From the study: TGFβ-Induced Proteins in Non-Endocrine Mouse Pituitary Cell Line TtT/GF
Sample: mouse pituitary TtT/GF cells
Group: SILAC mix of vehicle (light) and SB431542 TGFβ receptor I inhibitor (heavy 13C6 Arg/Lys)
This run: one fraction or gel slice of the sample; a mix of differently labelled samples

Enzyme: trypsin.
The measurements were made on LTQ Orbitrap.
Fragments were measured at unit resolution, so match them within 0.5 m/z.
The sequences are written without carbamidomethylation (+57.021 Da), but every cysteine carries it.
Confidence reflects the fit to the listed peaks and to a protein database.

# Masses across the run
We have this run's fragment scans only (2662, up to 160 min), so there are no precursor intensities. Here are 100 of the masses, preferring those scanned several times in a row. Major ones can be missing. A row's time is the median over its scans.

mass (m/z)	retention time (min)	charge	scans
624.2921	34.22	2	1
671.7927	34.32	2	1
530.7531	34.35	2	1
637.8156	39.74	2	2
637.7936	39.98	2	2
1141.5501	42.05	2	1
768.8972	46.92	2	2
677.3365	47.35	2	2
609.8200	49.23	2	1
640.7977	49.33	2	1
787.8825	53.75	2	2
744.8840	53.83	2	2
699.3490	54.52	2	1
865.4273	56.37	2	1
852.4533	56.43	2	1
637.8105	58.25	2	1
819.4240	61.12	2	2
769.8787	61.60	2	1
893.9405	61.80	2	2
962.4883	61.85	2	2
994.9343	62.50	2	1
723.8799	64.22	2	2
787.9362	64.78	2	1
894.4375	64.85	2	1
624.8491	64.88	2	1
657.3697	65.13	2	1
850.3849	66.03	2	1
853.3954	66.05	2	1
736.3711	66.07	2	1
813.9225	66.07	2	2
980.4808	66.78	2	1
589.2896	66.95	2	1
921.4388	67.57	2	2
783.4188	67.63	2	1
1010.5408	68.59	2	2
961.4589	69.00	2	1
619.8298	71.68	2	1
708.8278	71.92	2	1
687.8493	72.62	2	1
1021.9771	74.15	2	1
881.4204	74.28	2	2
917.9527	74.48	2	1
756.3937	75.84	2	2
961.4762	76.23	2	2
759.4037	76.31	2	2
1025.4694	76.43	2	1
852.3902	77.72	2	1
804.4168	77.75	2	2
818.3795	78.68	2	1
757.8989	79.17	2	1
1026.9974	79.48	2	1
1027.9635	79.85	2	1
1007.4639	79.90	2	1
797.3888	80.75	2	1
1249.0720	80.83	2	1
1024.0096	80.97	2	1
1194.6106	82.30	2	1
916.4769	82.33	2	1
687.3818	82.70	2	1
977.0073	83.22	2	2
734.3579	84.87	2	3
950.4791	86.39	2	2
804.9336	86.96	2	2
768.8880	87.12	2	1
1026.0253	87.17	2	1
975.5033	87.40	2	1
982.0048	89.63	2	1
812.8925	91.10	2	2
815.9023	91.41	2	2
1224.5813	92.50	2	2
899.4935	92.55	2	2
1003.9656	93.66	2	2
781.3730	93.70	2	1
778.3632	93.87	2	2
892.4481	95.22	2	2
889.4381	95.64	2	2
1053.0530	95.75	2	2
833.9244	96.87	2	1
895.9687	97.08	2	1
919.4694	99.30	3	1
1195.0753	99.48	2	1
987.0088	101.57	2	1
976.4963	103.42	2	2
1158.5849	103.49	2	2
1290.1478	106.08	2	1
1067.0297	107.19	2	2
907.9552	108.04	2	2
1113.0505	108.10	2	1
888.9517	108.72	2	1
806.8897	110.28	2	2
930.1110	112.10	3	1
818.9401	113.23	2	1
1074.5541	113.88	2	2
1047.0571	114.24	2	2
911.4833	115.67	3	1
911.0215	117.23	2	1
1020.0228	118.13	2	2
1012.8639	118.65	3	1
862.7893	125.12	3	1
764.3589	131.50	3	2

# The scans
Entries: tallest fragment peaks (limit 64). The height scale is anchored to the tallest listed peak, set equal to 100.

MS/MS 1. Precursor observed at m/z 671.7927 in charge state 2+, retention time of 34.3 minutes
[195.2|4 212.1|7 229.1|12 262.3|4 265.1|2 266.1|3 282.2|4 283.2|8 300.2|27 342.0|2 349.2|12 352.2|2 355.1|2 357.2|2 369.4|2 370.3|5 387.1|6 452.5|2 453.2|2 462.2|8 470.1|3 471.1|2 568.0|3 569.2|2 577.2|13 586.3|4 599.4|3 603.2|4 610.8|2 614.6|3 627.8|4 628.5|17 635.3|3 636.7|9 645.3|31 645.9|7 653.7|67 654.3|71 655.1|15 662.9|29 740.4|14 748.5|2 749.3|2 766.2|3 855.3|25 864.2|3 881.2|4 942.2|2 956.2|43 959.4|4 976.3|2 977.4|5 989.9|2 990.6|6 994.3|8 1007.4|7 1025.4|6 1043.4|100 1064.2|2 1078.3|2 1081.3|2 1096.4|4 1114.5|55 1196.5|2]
Candidate: NNASTDYDLSDK
Reliability: 0.99
From: Large ribosomal subunit protein uL3 (Rpl3, P27659)
Peak assignments: {"212.1": "b2-NH3", "229.1": "b2", "262.3": "y2", "282.2": "b3-H2O", "283.2": "b3-NH3", "300.2": "b3", "349.2": "y3", "370.3": "b4-NH3", "387.1": "b4", "462.2": "y4", "470.1": "b5-H2O", "577.2": "y5", "603.2": "b6", "662.9": "p-H2O(2+)", "740.4": "y6", "749.3": "b7-NH3", "766.2": "b7", "855.3": "y7", "864.2": "b8-NH3", "881.2": "b8", "956.2": "y8", "976.3": "b9-H2O", "977.4": "b9-NH3", "994.3": "b9", "1025.4": "y9-H2O", "1043.4": "y9", "1081.3": "b10", "1096.4": "y10-H2O", "1114.5": "y10", "1196.5": "b11"}

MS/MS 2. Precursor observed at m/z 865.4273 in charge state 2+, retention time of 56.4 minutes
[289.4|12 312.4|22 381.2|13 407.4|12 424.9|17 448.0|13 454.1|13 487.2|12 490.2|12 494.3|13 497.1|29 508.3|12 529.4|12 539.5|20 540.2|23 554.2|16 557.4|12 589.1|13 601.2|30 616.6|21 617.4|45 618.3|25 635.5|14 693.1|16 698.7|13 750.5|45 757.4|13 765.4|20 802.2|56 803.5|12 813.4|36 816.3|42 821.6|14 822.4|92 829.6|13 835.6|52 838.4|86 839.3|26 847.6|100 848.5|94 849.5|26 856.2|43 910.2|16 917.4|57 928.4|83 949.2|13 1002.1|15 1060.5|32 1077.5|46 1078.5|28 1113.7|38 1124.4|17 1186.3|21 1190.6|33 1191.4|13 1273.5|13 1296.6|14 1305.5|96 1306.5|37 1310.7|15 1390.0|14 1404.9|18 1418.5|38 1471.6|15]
Candidate: TPLIDLCDGQAEQAAK
Reliability: 0.99
From: Constitutive coactivator of PPAR-gamma-like protein 1 (FAM120A, Q6A0A9)
Peak assignments: {"289.4": "y3", "312.4": "b3", "539.5": "y10(2+)", "540.2": "b5", "617.4": "y6", "635.5": "b6-H2O", "802.2": "y8", "813.4": "b7", "856.2": "p-H2O(2+)", "917.4": "y9", "928.4": "b8", "1077.5": "y10", "1078.5": "y10+i", "1113.7": "b10", "1190.6": "y11", "1191.4": "y11+i", "1296.6": "b12-NH3", "1305.5": "y12", "1306.5": "y12+i", "1418.5": "y13"}

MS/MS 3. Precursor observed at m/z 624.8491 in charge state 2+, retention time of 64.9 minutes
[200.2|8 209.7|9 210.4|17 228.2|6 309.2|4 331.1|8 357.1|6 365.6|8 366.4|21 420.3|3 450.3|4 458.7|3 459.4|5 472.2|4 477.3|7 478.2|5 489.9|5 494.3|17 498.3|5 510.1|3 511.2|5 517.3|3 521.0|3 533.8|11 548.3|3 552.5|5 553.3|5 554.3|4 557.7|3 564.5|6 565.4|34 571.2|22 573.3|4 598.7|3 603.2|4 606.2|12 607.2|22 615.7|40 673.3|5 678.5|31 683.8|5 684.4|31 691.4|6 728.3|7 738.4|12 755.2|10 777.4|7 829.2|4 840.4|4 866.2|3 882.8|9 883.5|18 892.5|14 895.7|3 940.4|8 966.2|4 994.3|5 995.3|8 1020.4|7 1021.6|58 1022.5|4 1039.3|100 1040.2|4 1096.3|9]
Candidate: NIEDVIAQGVGK[+6.0201]
Reliability: 0.99
From: Large ribosomal subunit protein P2 (Rplp2, P99027)
Peak assignments: {"200.2": "a2", "210.4": "y2 or b2-H2O", "228.2": "b2", "309.2": "y3", "357.1": "b3", "366.4": "y4", "472.2": "b4", "477.3": "y5-NH3", "494.3": "y5", "548.3": "y6-NH3", "565.4": "y6", "571.2": "b5", "615.7": "p-H2O(2+)", "678.5": "y7", "684.4": "b6", "738.4": "b7-NH3", "755.2": "b7", "777.4": "y8", "883.5": "b8", "892.5": "y9", "940.4": "b9", "1021.6": "y10", "1039.3": "b10", "1040.2": "b10+i", "1096.3": "b11"}

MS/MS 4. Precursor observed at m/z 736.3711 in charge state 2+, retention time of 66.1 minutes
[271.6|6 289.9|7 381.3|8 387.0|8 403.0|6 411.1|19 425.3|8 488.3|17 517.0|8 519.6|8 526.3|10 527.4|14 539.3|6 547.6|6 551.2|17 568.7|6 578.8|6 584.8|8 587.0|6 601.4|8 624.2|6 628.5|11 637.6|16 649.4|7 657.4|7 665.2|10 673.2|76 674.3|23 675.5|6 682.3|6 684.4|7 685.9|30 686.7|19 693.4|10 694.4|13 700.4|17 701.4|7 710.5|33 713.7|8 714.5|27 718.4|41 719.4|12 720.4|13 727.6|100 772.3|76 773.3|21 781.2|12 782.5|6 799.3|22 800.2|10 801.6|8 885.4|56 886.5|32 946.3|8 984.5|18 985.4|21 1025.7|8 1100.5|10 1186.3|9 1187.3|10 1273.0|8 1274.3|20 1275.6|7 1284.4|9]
Candidate: TPSSDVLVFDYTK
Reliability: 0.99
From: Histone-binding protein RBBP4 (Rbbp4, Q60972) (or a close relative)
Peak assignments: {"411.1": "y3", "488.3": "b5", "526.3": "y4", "587.0": "b6", "628.5": "y11-H2O(2+)", "637.6": "y11(2+)", "673.2": "y5", "674.3": "y5+i", "682.3": "b7-H2O", "685.9": "y12(2+)", "700.4": "b7", "701.4": "b7+i", "727.6": "p-H2O(2+)", "772.3": "y6", "773.3": "y6+i", "781.2": "b8-H2O", "799.3": "b8", "800.2": "b8+i", "885.4": "y7", "886.5": "y7+i", "946.3": "b9", "984.5": "y8"}

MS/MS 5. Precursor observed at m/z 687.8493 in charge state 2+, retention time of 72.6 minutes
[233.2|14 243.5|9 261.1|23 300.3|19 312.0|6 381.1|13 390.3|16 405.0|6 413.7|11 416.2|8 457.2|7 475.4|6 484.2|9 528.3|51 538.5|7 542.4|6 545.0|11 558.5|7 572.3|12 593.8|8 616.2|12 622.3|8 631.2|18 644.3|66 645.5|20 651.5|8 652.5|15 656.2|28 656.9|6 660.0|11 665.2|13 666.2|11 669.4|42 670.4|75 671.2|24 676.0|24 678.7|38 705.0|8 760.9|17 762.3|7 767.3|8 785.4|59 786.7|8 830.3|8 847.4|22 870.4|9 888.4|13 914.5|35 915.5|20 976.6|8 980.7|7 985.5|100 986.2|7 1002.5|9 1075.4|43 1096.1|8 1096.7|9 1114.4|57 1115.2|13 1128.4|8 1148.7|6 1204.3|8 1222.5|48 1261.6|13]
Candidate: LFEAEEQDLFK[+6.0201]
Reliability: 0.99
From: EH domain-containing protein 1 (Ehd1, Q9WVK4)
Peak assignments: {"233.2": "a2", "261.1": "b2", "300.3": "y2", "390.3": "b3", "528.3": "y4", "572.3": "b5-H2O", "622.3": "y10-H2O(2+)", "631.2": "y10(2+)", "656.2": "y5", "678.7": "p-H2O(2+)", "767.3": "y6-H2O", "785.4": "y6", "830.3": "b7-NH3", "847.4": "b7", "914.5": "y7", "915.5": "y7+i", "985.5": "y8", "1075.4": "b9", "1114.4": "y9", "1222.5": "b10", "1261.6": "y10"}

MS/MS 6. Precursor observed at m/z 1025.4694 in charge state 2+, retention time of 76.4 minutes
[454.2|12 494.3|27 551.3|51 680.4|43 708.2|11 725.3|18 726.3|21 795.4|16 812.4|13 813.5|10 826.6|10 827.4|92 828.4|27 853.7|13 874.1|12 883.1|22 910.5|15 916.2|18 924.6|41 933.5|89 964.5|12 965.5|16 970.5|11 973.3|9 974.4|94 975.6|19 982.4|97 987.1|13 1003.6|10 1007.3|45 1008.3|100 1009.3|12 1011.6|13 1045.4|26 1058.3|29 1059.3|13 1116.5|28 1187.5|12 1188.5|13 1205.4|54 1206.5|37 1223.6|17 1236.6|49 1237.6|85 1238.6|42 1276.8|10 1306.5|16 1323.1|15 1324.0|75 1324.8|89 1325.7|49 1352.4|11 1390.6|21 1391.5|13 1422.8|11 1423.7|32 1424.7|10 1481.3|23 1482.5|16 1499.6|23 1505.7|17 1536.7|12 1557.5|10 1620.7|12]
Candidate: LATGSDDNCAAFFEGPPFK[+6.0201]
Reliability: 0.99
From: WD repeat-containing protein 1 (Wdr1, O88342)
Peak assignments: {"494.3": "y4", "551.3": "y5", "680.4": "y6", "827.4": "y7", "828.4": "y7+i", "916.2": "b9-H2O", "933.5": "y17(2+)", "974.4": "y8", "975.6": "y8+i", "1045.4": "y9", "1058.3": "b11-H2O", "1059.3": "b11-H2O+i", "1116.5": "y10", "1205.4": "b12-H2O", "1206.5": "b12-H2O+i", "1223.6": "b12", "1352.4": "b13-H2O", "1390.6": "y12", "1391.5": "y12+i", "1499.6": "b14", "1505.7": "y13", "1620.7": "y14"}

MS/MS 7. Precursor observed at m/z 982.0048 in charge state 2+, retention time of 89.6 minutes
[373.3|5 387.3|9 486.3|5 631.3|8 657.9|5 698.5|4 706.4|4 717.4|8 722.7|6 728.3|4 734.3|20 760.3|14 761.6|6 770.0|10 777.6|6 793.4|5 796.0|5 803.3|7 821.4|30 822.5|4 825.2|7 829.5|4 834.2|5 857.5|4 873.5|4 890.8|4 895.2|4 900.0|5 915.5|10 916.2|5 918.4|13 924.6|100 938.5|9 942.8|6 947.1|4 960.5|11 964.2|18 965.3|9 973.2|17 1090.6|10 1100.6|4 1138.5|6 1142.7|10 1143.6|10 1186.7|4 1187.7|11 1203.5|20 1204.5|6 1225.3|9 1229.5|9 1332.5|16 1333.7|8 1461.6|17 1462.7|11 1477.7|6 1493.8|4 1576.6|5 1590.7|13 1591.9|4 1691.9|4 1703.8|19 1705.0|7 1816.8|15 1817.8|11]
Candidate: DRDVTFSPATIEEELIK
Reliability: 0.99
From: Mesencephalic astrocyte-derived neurotrophic factor (Manf, Q9CXI5)
Peak assignments: {"373.3": "y3", "387.3": "b3", "486.3": "b4", "631.3": "y5", "706.4": "a6", "717.4": "b6-NH3", "734.3": "b6", "760.3": "y6", "793.4": "a7", "803.3": "b7-H2O", "821.4": "b7", "822.5": "b7+i", "873.5": "y7", "915.5": "y16-H2O(2+)", "918.4": "b8", "924.6": "y16(2+)", "973.2": "p-H2O(2+)", "1090.6": "b10", "1142.7": "y10", "1186.7": "b11-NH3", "1203.5": "b11", "1204.5": "b11+i", "1229.5": "y11", "1332.5": "b12", "1333.7": "b12+i", "1461.6": "b13", "1462.7": "b13+i", "1477.7": "y13", "1590.7": "b14", "1591.9": "b14+i", "1691.9": "y15", "1703.8": "b15", "1705.0": "b15+i", "1816.8": "b16", "1817.8": "b16+i"}

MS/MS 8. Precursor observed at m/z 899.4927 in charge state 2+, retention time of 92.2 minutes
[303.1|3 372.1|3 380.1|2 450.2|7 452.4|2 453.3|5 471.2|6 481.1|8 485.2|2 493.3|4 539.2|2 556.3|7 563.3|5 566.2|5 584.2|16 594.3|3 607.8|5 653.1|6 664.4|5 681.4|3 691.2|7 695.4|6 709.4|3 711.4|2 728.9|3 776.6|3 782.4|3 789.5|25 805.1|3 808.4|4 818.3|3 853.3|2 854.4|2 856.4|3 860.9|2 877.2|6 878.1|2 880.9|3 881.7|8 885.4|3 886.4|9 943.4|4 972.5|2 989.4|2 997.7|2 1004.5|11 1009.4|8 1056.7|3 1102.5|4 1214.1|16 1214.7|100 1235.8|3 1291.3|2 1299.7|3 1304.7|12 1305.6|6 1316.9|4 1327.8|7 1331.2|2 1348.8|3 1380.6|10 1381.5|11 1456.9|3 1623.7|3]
Candidate: EVIELPLTNPELFQR
Reliability: 0.99
From: 26S proteasome regulatory subunit 10B (Psmc6, P62334)
Peak assignments: {"303.1": "y2", "450.2": "y3", "453.3": "b4-H2O", "471.2": "b4", "556.3": "a5", "563.3": "y4", "566.2": "b5-H2O", "584.2": "b5", "681.4": "b6", "728.9": "y12(2+)", "789.5": "y6", "885.4": "y7-H2O", "886.4": "y7-NH3", "1004.5": "y8", "1009.4": "b9", "1214.7": "y10", "1235.8": "b11", "1327.8": "y11", "1348.8": "b12", "1456.9": "y12", "1623.7": "b14"}

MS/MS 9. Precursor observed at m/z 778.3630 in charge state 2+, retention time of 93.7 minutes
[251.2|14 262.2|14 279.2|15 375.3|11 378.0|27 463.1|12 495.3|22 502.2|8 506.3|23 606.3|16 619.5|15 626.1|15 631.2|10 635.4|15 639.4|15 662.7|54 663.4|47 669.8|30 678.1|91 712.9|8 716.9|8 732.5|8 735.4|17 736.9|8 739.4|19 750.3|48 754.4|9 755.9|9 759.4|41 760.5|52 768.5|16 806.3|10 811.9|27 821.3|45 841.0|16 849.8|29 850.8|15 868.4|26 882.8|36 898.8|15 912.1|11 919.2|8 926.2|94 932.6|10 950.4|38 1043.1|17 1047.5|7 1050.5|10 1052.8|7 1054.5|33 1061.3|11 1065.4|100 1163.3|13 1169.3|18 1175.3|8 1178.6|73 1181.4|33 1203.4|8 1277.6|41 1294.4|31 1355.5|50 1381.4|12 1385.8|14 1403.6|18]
Candidate: MFVLDEADEMLSR
Reliability: 0.99
From: Eukaryotic initiation factor 4A-I (Eif4a1, P60843) (or a close relative)
Peak assignments: {"251.2": "a2", "262.2": "y2", "279.2": "b2", "375.3": "y3", "378.0": "b3", "463.1": "a4", "506.3": "y4", "606.3": "b5", "635.4": "y5", "639.4": "y11(2+)", "712.9": "y12(2+)", "732.5": "y6-H2O", "735.4": "b6", "750.3": "y6", "806.3": "b7", "821.3": "y7", "950.4": "y8", "1047.5": "y9-H2O", "1050.5": "b9", "1065.4": "y9", "1163.3": "b10-H2O", "1178.6": "y10", "1181.4": "b10", "1277.6": "y11", "1294.4": "b11", "1381.4": "b12"}

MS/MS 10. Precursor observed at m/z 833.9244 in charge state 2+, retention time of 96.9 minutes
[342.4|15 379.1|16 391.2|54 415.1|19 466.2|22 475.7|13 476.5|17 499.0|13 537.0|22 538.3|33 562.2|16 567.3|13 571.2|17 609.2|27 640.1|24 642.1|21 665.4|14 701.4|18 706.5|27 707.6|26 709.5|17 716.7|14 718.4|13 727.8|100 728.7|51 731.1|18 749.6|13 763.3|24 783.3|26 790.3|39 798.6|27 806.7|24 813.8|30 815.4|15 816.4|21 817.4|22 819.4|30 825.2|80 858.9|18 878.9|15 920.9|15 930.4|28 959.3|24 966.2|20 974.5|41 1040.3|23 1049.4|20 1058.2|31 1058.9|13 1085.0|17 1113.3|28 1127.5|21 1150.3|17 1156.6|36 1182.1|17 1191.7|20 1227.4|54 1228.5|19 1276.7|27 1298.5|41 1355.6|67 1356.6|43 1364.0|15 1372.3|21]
Candidate: VLVGANFEEVAFDEK
Reliability: 0.99
From: Protein disulfide-isomerase (P4hb, P09103)
Peak assignments: {"391.2": "y3", "538.3": "y4", "609.2": "y5", "701.4": "b7", "727.8": "y13(2+)", "819.4": "y7-H2O", "825.2": "p-H2O(2+)", "959.3": "b9", "966.2": "y8", "1113.3": "y9", "1227.4": "y10", "1228.5": "y10+i", "1276.7": "b12", "1298.5": "y11", "1355.6": "y12", "1356.6": "y12+i"}

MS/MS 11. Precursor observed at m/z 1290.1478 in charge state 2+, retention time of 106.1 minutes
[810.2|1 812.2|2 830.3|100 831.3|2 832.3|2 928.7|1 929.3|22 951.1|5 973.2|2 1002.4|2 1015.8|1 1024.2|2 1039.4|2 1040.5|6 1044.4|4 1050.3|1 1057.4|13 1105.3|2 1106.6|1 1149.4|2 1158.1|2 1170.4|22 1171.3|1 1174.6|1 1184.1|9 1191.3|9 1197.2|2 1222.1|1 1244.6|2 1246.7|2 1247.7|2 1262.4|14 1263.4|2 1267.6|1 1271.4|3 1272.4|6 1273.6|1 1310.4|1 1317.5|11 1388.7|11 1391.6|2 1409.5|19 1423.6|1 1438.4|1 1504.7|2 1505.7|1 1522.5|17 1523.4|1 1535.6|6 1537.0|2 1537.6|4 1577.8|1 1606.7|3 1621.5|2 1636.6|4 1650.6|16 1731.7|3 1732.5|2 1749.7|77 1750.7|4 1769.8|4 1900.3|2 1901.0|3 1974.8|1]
Candidate: VLPAQATEYAFAFIQVPQDEDAR
Reliability: 0.99
From: Staphylococcal nuclease domain-containing protein 1 (Snd1, Q78PY7)
Peak assignments: {"812.2": "y7-H2O", "830.3": "y7", "831.3": "y7+i", "929.3": "y8", "1040.5": "y9-NH3", "1044.4": "b10", "1057.4": "y9", "1170.4": "y10", "1171.3": "y10+i", "1184.1": "y21(2+)", "1191.3": "b11", "1244.6": "b12-H2O", "1262.4": "b12", "1263.4": "b12+i", "1317.5": "y11", "1388.7": "y12", "1409.5": "b13", "1522.5": "b14", "1523.4": "b14+i", "1535.6": "y13", "1606.7": "y14", "1650.6": "b15", "1731.7": "b16-H2O", "1749.7": "b16", "1750.7": "b16+i", "1769.8": "y15"}

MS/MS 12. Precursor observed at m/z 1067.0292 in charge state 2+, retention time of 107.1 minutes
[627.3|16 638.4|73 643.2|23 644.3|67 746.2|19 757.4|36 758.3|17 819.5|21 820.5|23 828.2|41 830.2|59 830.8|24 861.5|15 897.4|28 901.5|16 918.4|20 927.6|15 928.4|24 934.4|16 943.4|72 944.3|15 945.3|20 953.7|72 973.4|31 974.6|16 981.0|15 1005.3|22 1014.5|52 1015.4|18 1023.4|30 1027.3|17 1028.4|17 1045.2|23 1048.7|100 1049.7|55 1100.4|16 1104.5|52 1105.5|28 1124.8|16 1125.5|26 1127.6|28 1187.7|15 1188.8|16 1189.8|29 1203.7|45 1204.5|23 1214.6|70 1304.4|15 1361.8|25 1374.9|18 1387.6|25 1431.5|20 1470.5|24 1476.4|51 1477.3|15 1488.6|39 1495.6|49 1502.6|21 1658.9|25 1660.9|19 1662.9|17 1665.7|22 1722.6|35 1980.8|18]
Candidate: LLLAGYDDFNCNVWDALK[+6.0201]
Reliability: 0.99
From: Guanine nucleotide-binding protein G(I)/G(S)/G(T) subunit beta-1 (Gnb1, P62874)
Peak assignments: {"638.4": "y5", "746.2": "b7", "861.5": "b8", "897.4": "y15(2+)", "1104.5": "b10-H2O", "1105.5": "b10-H2O+i", "1125.5": "y9", "1387.6": "y11", "1495.6": "b13", "1502.6": "y12", "1665.7": "y13", "1722.6": "y14", "1980.8": "b17"}

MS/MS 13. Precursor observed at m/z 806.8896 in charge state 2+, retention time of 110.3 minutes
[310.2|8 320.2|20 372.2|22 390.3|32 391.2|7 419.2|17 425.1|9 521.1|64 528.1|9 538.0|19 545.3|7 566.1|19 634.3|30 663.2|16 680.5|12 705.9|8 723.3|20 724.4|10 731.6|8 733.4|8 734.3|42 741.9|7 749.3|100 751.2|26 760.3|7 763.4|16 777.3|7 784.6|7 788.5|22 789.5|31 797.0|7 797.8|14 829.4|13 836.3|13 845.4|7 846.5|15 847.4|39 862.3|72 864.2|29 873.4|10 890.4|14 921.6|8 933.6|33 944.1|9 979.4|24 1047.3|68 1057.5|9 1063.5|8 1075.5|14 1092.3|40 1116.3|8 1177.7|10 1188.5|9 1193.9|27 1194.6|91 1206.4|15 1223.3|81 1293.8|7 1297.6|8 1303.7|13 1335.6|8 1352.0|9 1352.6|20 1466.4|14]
Candidate: GFDVFNALDLMENK
Reliability: 0.99
From: Glycylpeptide N-tetradecanoyltransferase 1 (Nmt1, O70310) (or a close relative)
Peak assignments: {"320.2": "b3", "372.2": "y3-H2O", "390.3": "y3", "419.2": "b4", "521.1": "y4", "538.0": "a5", "566.1": "b5", "634.3": "y5", "663.2": "b6-NH3", "723.3": "a7", "749.3": "y6", "751.2": "b7", "797.8": "p-H2O(2+)", "845.4": "y7-NH3", "847.4": "b8-NH3", "862.3": "y7", "864.2": "b8", "933.6": "y8", "979.4": "b9", "1047.3": "y9", "1075.5": "b10-NH3", "1092.3": "b10", "1194.6": "y10", "1206.4": "b11-NH3", "1223.3": "b11", "1293.8": "y11", "1335.6": "b12-NH3", "1352.6": "b12", "1466.4": "b13"}

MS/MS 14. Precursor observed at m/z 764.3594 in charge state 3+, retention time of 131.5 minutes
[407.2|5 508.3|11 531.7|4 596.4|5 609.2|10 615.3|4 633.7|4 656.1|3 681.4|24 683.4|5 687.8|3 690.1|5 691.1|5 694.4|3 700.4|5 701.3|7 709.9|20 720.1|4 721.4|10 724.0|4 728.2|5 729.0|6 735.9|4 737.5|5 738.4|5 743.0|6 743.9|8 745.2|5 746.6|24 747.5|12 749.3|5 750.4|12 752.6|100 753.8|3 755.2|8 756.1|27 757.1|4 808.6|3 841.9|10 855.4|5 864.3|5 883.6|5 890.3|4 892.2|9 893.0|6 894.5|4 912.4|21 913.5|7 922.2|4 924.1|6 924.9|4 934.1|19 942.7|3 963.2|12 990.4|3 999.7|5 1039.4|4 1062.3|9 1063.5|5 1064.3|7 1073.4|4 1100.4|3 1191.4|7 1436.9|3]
Candidate: WGEAGAEYVVESTGVFTTMEK
Reliability: 0.99
From: Glyceraldehyde-3-phosphate dehydrogenase (Gapdh, P16858)
Peak assignments: {"407.2": "y3", "508.3": "y4", "531.7": "b10(2+)", "609.2": "y5", "615.3": "y11(2+)", "681.4": "b13-H2O(2+)", "690.1": "b13(2+)", "701.3": "b7", "709.9": "b14-H2O(2+)", "756.1": "y6", "757.1": "y6+i", "841.9": "b16(2+)", "855.4": "y7", "864.3": "b8", "892.2": "b17(2+)", "912.4": "y8", "913.5": "y8+i", "934.1": "b18-H2O(2+)", "963.2": "b9", "1062.3": "b10", "1063.5": "b10+i", "1100.4": "y10", "1191.4": "b11"}

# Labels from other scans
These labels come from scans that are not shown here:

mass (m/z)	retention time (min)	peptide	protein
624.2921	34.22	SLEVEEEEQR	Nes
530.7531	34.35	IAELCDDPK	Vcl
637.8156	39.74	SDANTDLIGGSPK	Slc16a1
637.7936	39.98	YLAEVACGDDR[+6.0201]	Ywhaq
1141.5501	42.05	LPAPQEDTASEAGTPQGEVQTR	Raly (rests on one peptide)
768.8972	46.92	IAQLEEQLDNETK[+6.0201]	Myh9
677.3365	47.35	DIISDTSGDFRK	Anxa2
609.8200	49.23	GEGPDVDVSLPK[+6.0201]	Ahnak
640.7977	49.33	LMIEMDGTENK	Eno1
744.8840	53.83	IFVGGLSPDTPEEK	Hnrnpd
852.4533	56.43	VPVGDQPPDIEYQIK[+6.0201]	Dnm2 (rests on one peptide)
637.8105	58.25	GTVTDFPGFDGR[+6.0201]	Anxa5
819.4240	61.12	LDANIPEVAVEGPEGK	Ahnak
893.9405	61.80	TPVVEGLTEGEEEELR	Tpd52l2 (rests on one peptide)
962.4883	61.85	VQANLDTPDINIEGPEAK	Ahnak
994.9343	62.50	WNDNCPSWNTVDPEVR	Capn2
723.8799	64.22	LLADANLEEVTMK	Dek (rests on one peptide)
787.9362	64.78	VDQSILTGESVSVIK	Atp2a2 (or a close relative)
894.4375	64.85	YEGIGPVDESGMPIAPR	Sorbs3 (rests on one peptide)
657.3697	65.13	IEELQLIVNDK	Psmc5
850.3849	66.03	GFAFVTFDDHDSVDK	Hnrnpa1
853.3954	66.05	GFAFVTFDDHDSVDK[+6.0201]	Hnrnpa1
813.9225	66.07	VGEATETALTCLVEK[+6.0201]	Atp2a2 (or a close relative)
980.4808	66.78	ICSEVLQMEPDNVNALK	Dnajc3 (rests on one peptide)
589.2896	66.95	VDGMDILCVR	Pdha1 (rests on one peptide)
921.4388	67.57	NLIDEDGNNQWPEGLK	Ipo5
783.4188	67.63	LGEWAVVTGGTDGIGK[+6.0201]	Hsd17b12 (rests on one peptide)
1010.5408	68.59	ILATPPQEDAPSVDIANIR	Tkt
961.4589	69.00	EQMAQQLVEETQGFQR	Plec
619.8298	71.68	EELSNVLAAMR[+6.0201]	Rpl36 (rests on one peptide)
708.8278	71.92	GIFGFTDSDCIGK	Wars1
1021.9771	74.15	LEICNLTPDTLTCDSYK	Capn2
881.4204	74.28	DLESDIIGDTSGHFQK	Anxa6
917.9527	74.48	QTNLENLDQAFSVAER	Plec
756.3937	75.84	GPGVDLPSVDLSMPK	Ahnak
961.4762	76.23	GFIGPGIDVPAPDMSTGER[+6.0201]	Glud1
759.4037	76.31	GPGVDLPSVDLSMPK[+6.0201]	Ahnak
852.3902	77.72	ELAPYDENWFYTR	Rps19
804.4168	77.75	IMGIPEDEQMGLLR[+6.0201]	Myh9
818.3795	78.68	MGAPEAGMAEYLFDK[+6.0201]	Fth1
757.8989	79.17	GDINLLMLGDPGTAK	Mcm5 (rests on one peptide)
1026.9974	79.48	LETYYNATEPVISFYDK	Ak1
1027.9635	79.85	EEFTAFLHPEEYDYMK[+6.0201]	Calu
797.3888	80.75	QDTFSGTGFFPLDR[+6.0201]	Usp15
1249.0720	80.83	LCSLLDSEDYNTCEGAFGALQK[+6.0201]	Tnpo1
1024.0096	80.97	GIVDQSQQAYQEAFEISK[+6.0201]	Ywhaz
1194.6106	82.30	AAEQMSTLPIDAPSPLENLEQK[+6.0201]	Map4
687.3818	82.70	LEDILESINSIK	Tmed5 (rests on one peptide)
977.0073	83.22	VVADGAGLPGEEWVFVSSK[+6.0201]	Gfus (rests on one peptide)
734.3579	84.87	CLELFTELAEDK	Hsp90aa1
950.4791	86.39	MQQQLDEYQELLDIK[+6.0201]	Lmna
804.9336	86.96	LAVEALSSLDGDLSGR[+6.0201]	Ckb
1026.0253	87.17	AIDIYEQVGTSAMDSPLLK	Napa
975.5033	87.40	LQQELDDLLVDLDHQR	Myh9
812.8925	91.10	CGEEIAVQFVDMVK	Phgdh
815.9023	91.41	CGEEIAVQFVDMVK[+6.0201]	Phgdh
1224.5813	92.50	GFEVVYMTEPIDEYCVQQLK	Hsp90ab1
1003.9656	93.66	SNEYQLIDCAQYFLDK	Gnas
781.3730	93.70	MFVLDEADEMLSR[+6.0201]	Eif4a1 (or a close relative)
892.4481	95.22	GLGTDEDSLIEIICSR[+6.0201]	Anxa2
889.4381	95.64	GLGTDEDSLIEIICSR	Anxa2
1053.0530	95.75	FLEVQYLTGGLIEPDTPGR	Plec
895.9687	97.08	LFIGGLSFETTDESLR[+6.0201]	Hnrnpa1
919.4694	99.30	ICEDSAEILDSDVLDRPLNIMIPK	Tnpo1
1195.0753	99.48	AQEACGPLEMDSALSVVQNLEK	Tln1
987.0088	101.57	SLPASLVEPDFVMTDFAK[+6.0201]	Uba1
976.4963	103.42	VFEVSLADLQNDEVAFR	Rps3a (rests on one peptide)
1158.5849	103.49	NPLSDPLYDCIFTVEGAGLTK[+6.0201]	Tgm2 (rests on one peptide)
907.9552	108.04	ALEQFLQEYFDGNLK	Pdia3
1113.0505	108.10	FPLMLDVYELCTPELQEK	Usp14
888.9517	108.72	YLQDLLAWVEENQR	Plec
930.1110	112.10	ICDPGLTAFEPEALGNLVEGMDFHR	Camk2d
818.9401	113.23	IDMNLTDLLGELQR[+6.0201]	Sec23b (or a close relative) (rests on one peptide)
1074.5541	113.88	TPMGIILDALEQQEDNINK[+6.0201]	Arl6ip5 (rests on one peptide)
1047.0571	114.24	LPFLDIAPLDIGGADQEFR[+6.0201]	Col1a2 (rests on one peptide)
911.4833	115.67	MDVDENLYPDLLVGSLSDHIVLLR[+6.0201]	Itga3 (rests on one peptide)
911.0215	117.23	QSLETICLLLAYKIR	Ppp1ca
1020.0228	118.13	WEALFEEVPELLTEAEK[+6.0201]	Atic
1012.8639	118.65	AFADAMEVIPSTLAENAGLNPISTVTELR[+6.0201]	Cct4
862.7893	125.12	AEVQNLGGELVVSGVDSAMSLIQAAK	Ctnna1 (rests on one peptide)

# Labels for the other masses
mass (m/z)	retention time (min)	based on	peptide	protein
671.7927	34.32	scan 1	NNASTDYDLSDK	Rpl3
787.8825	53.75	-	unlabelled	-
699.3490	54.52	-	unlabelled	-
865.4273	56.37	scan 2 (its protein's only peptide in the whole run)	TPLIDLCDGQAEQAAK	FAM120A (rests on one peptide)
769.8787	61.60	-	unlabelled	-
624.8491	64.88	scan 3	NIEDVIAQGVGK[+6.0201]	Rplp2
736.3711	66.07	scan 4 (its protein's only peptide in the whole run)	TPSSDVLVFDYTK	Rbbp4 (or a close relative) (rests on one peptide)
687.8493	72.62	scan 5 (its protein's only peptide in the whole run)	LFEAEEQDLFK[+6.0201]	Ehd1 (rests on one peptide)
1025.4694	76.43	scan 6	LATGSDDNCAAFFEGPPFK[+6.0201]	Wdr1
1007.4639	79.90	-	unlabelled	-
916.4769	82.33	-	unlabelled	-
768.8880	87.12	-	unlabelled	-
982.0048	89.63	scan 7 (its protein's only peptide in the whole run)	DRDVTFSPATIEEELIK	Manf (rests on one peptide)
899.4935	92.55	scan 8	EVIELPLTNPELFQR	Psmc6
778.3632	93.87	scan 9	MFVLDEADEMLSR	Eif4a1 (or a close relative)
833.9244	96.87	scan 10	VLVGANFEEVAFDEK	P4hb
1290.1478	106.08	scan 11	VLPAQATEYAFAFIQVPQDEDAR	Snd1
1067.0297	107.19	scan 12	LLLAGYDDFNCNVWDALK[+6.0201]	Gnb1
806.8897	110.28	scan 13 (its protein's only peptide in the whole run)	GFDVFNALDLMENK	Nmt1 (or a close relative) (rests on one peptide)
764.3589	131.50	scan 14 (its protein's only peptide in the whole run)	WGEAGAEYVVESTGVFTTMEK	Gapdh (rests on one peptide)

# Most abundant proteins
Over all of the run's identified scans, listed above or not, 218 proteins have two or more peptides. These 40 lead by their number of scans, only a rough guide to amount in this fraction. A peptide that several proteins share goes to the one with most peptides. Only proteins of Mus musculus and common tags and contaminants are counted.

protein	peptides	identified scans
Actin, cytoplasmic 2 (Actg1, P63260) (or a close relative)	3	153
Pyruvate kinase PKM (Pkm, P52480)	8	80
Vimentin (Vim, P20152)	8	78
Endoplasmin (Hsp90b1, P08113)	3	76
Alpha-enolase (Eno1, P17182)	5	60
AHNAK nucleoprotein (Ahnak, E9Q616)	34	52
Myosin-9 (Myh9, Q8VDD5)	20	49
Plectin (Plec, Q9QXS1)	22	33
Heat shock cognate 71 kDa protein (Hspa8, P63017)	4	22
Filamin-A (Flna, Q8BTM8)	10	21
Elongation factor 2 (Eef2, P58252)	10	20
60 kDa heat shock protein, mitochondrial (Hspd1, P63038)	8	18
Nestin (Nes, Q6P5H2)	10	17
Heat shock protein HSP 90-beta (Hsp90ab1, P11499)	6	17
14-3-3 protein zeta/delta (Ywhaz, P63101)	5	17
Prelamin-A/C (Lmna, P48678)	6	16
Annexin A1 (Anxa1, P10107)	4	16
Spectrin beta chain, non-erythrocytic 1 (Sptbn1, Q62261)	9	15
Alpha-actinin-1 (Actn1, Q7TPR4)	8	15
Annexin A2 (Anxa2, P07356)	5	15
Protein disulfide-isomerase (P4hb, P09103)	3	15
Filamin-B (Flnb, Q80X90)	9	14
Vinculin (Vcl, Q64727)	8	14
Tubulin alpha-1A chain (Tuba1a, P68369) (or a close relative)	4	14
Heterogeneous nuclear ribonucleoprotein A1 (Hnrnpa1, P49312)	3	14
Calnexin (Canx, P35564)	4	12
T-complex protein 1 subunit beta (Cct2, P80314)	5	11
Transitional endoplasmic reticulum ATPase (Vcp, Q01853)	8	10
Clathrin heavy chain 1 (Cltc, Q68FD5)	7	10
Talin-1 (Tln1, P26039)	6	10
Ras GTPase-activating-like protein IQGAP1 (Iqgap1, Q9JKF1)	5	10
Phosphoglycerate kinase 1 (Pgk1, P09411)	2	10
Ubiquitin-like modifier-activating enzyme 1 (Uba1, Q02053)	5	9
Endoplasmic reticulum chaperone BiP (Hspa5, P20029)	5	9
ATP synthase F(1) complex subunit alpha, mitochondrial (Atp5f1a, Q03265)	5	9
Heat shock protein HSP 90-alpha (Hsp90aa1, P07901)	3	9
Nucleophosmin (Npm1, Q61937)	2	9
Vigilin (Hdlbp, Q8VDJ3)	5	8
Caveolae-associated protein 1 (Cavin1, O54724)	5	8
14-3-3 protein theta (Ywhaq, P68254)	4	8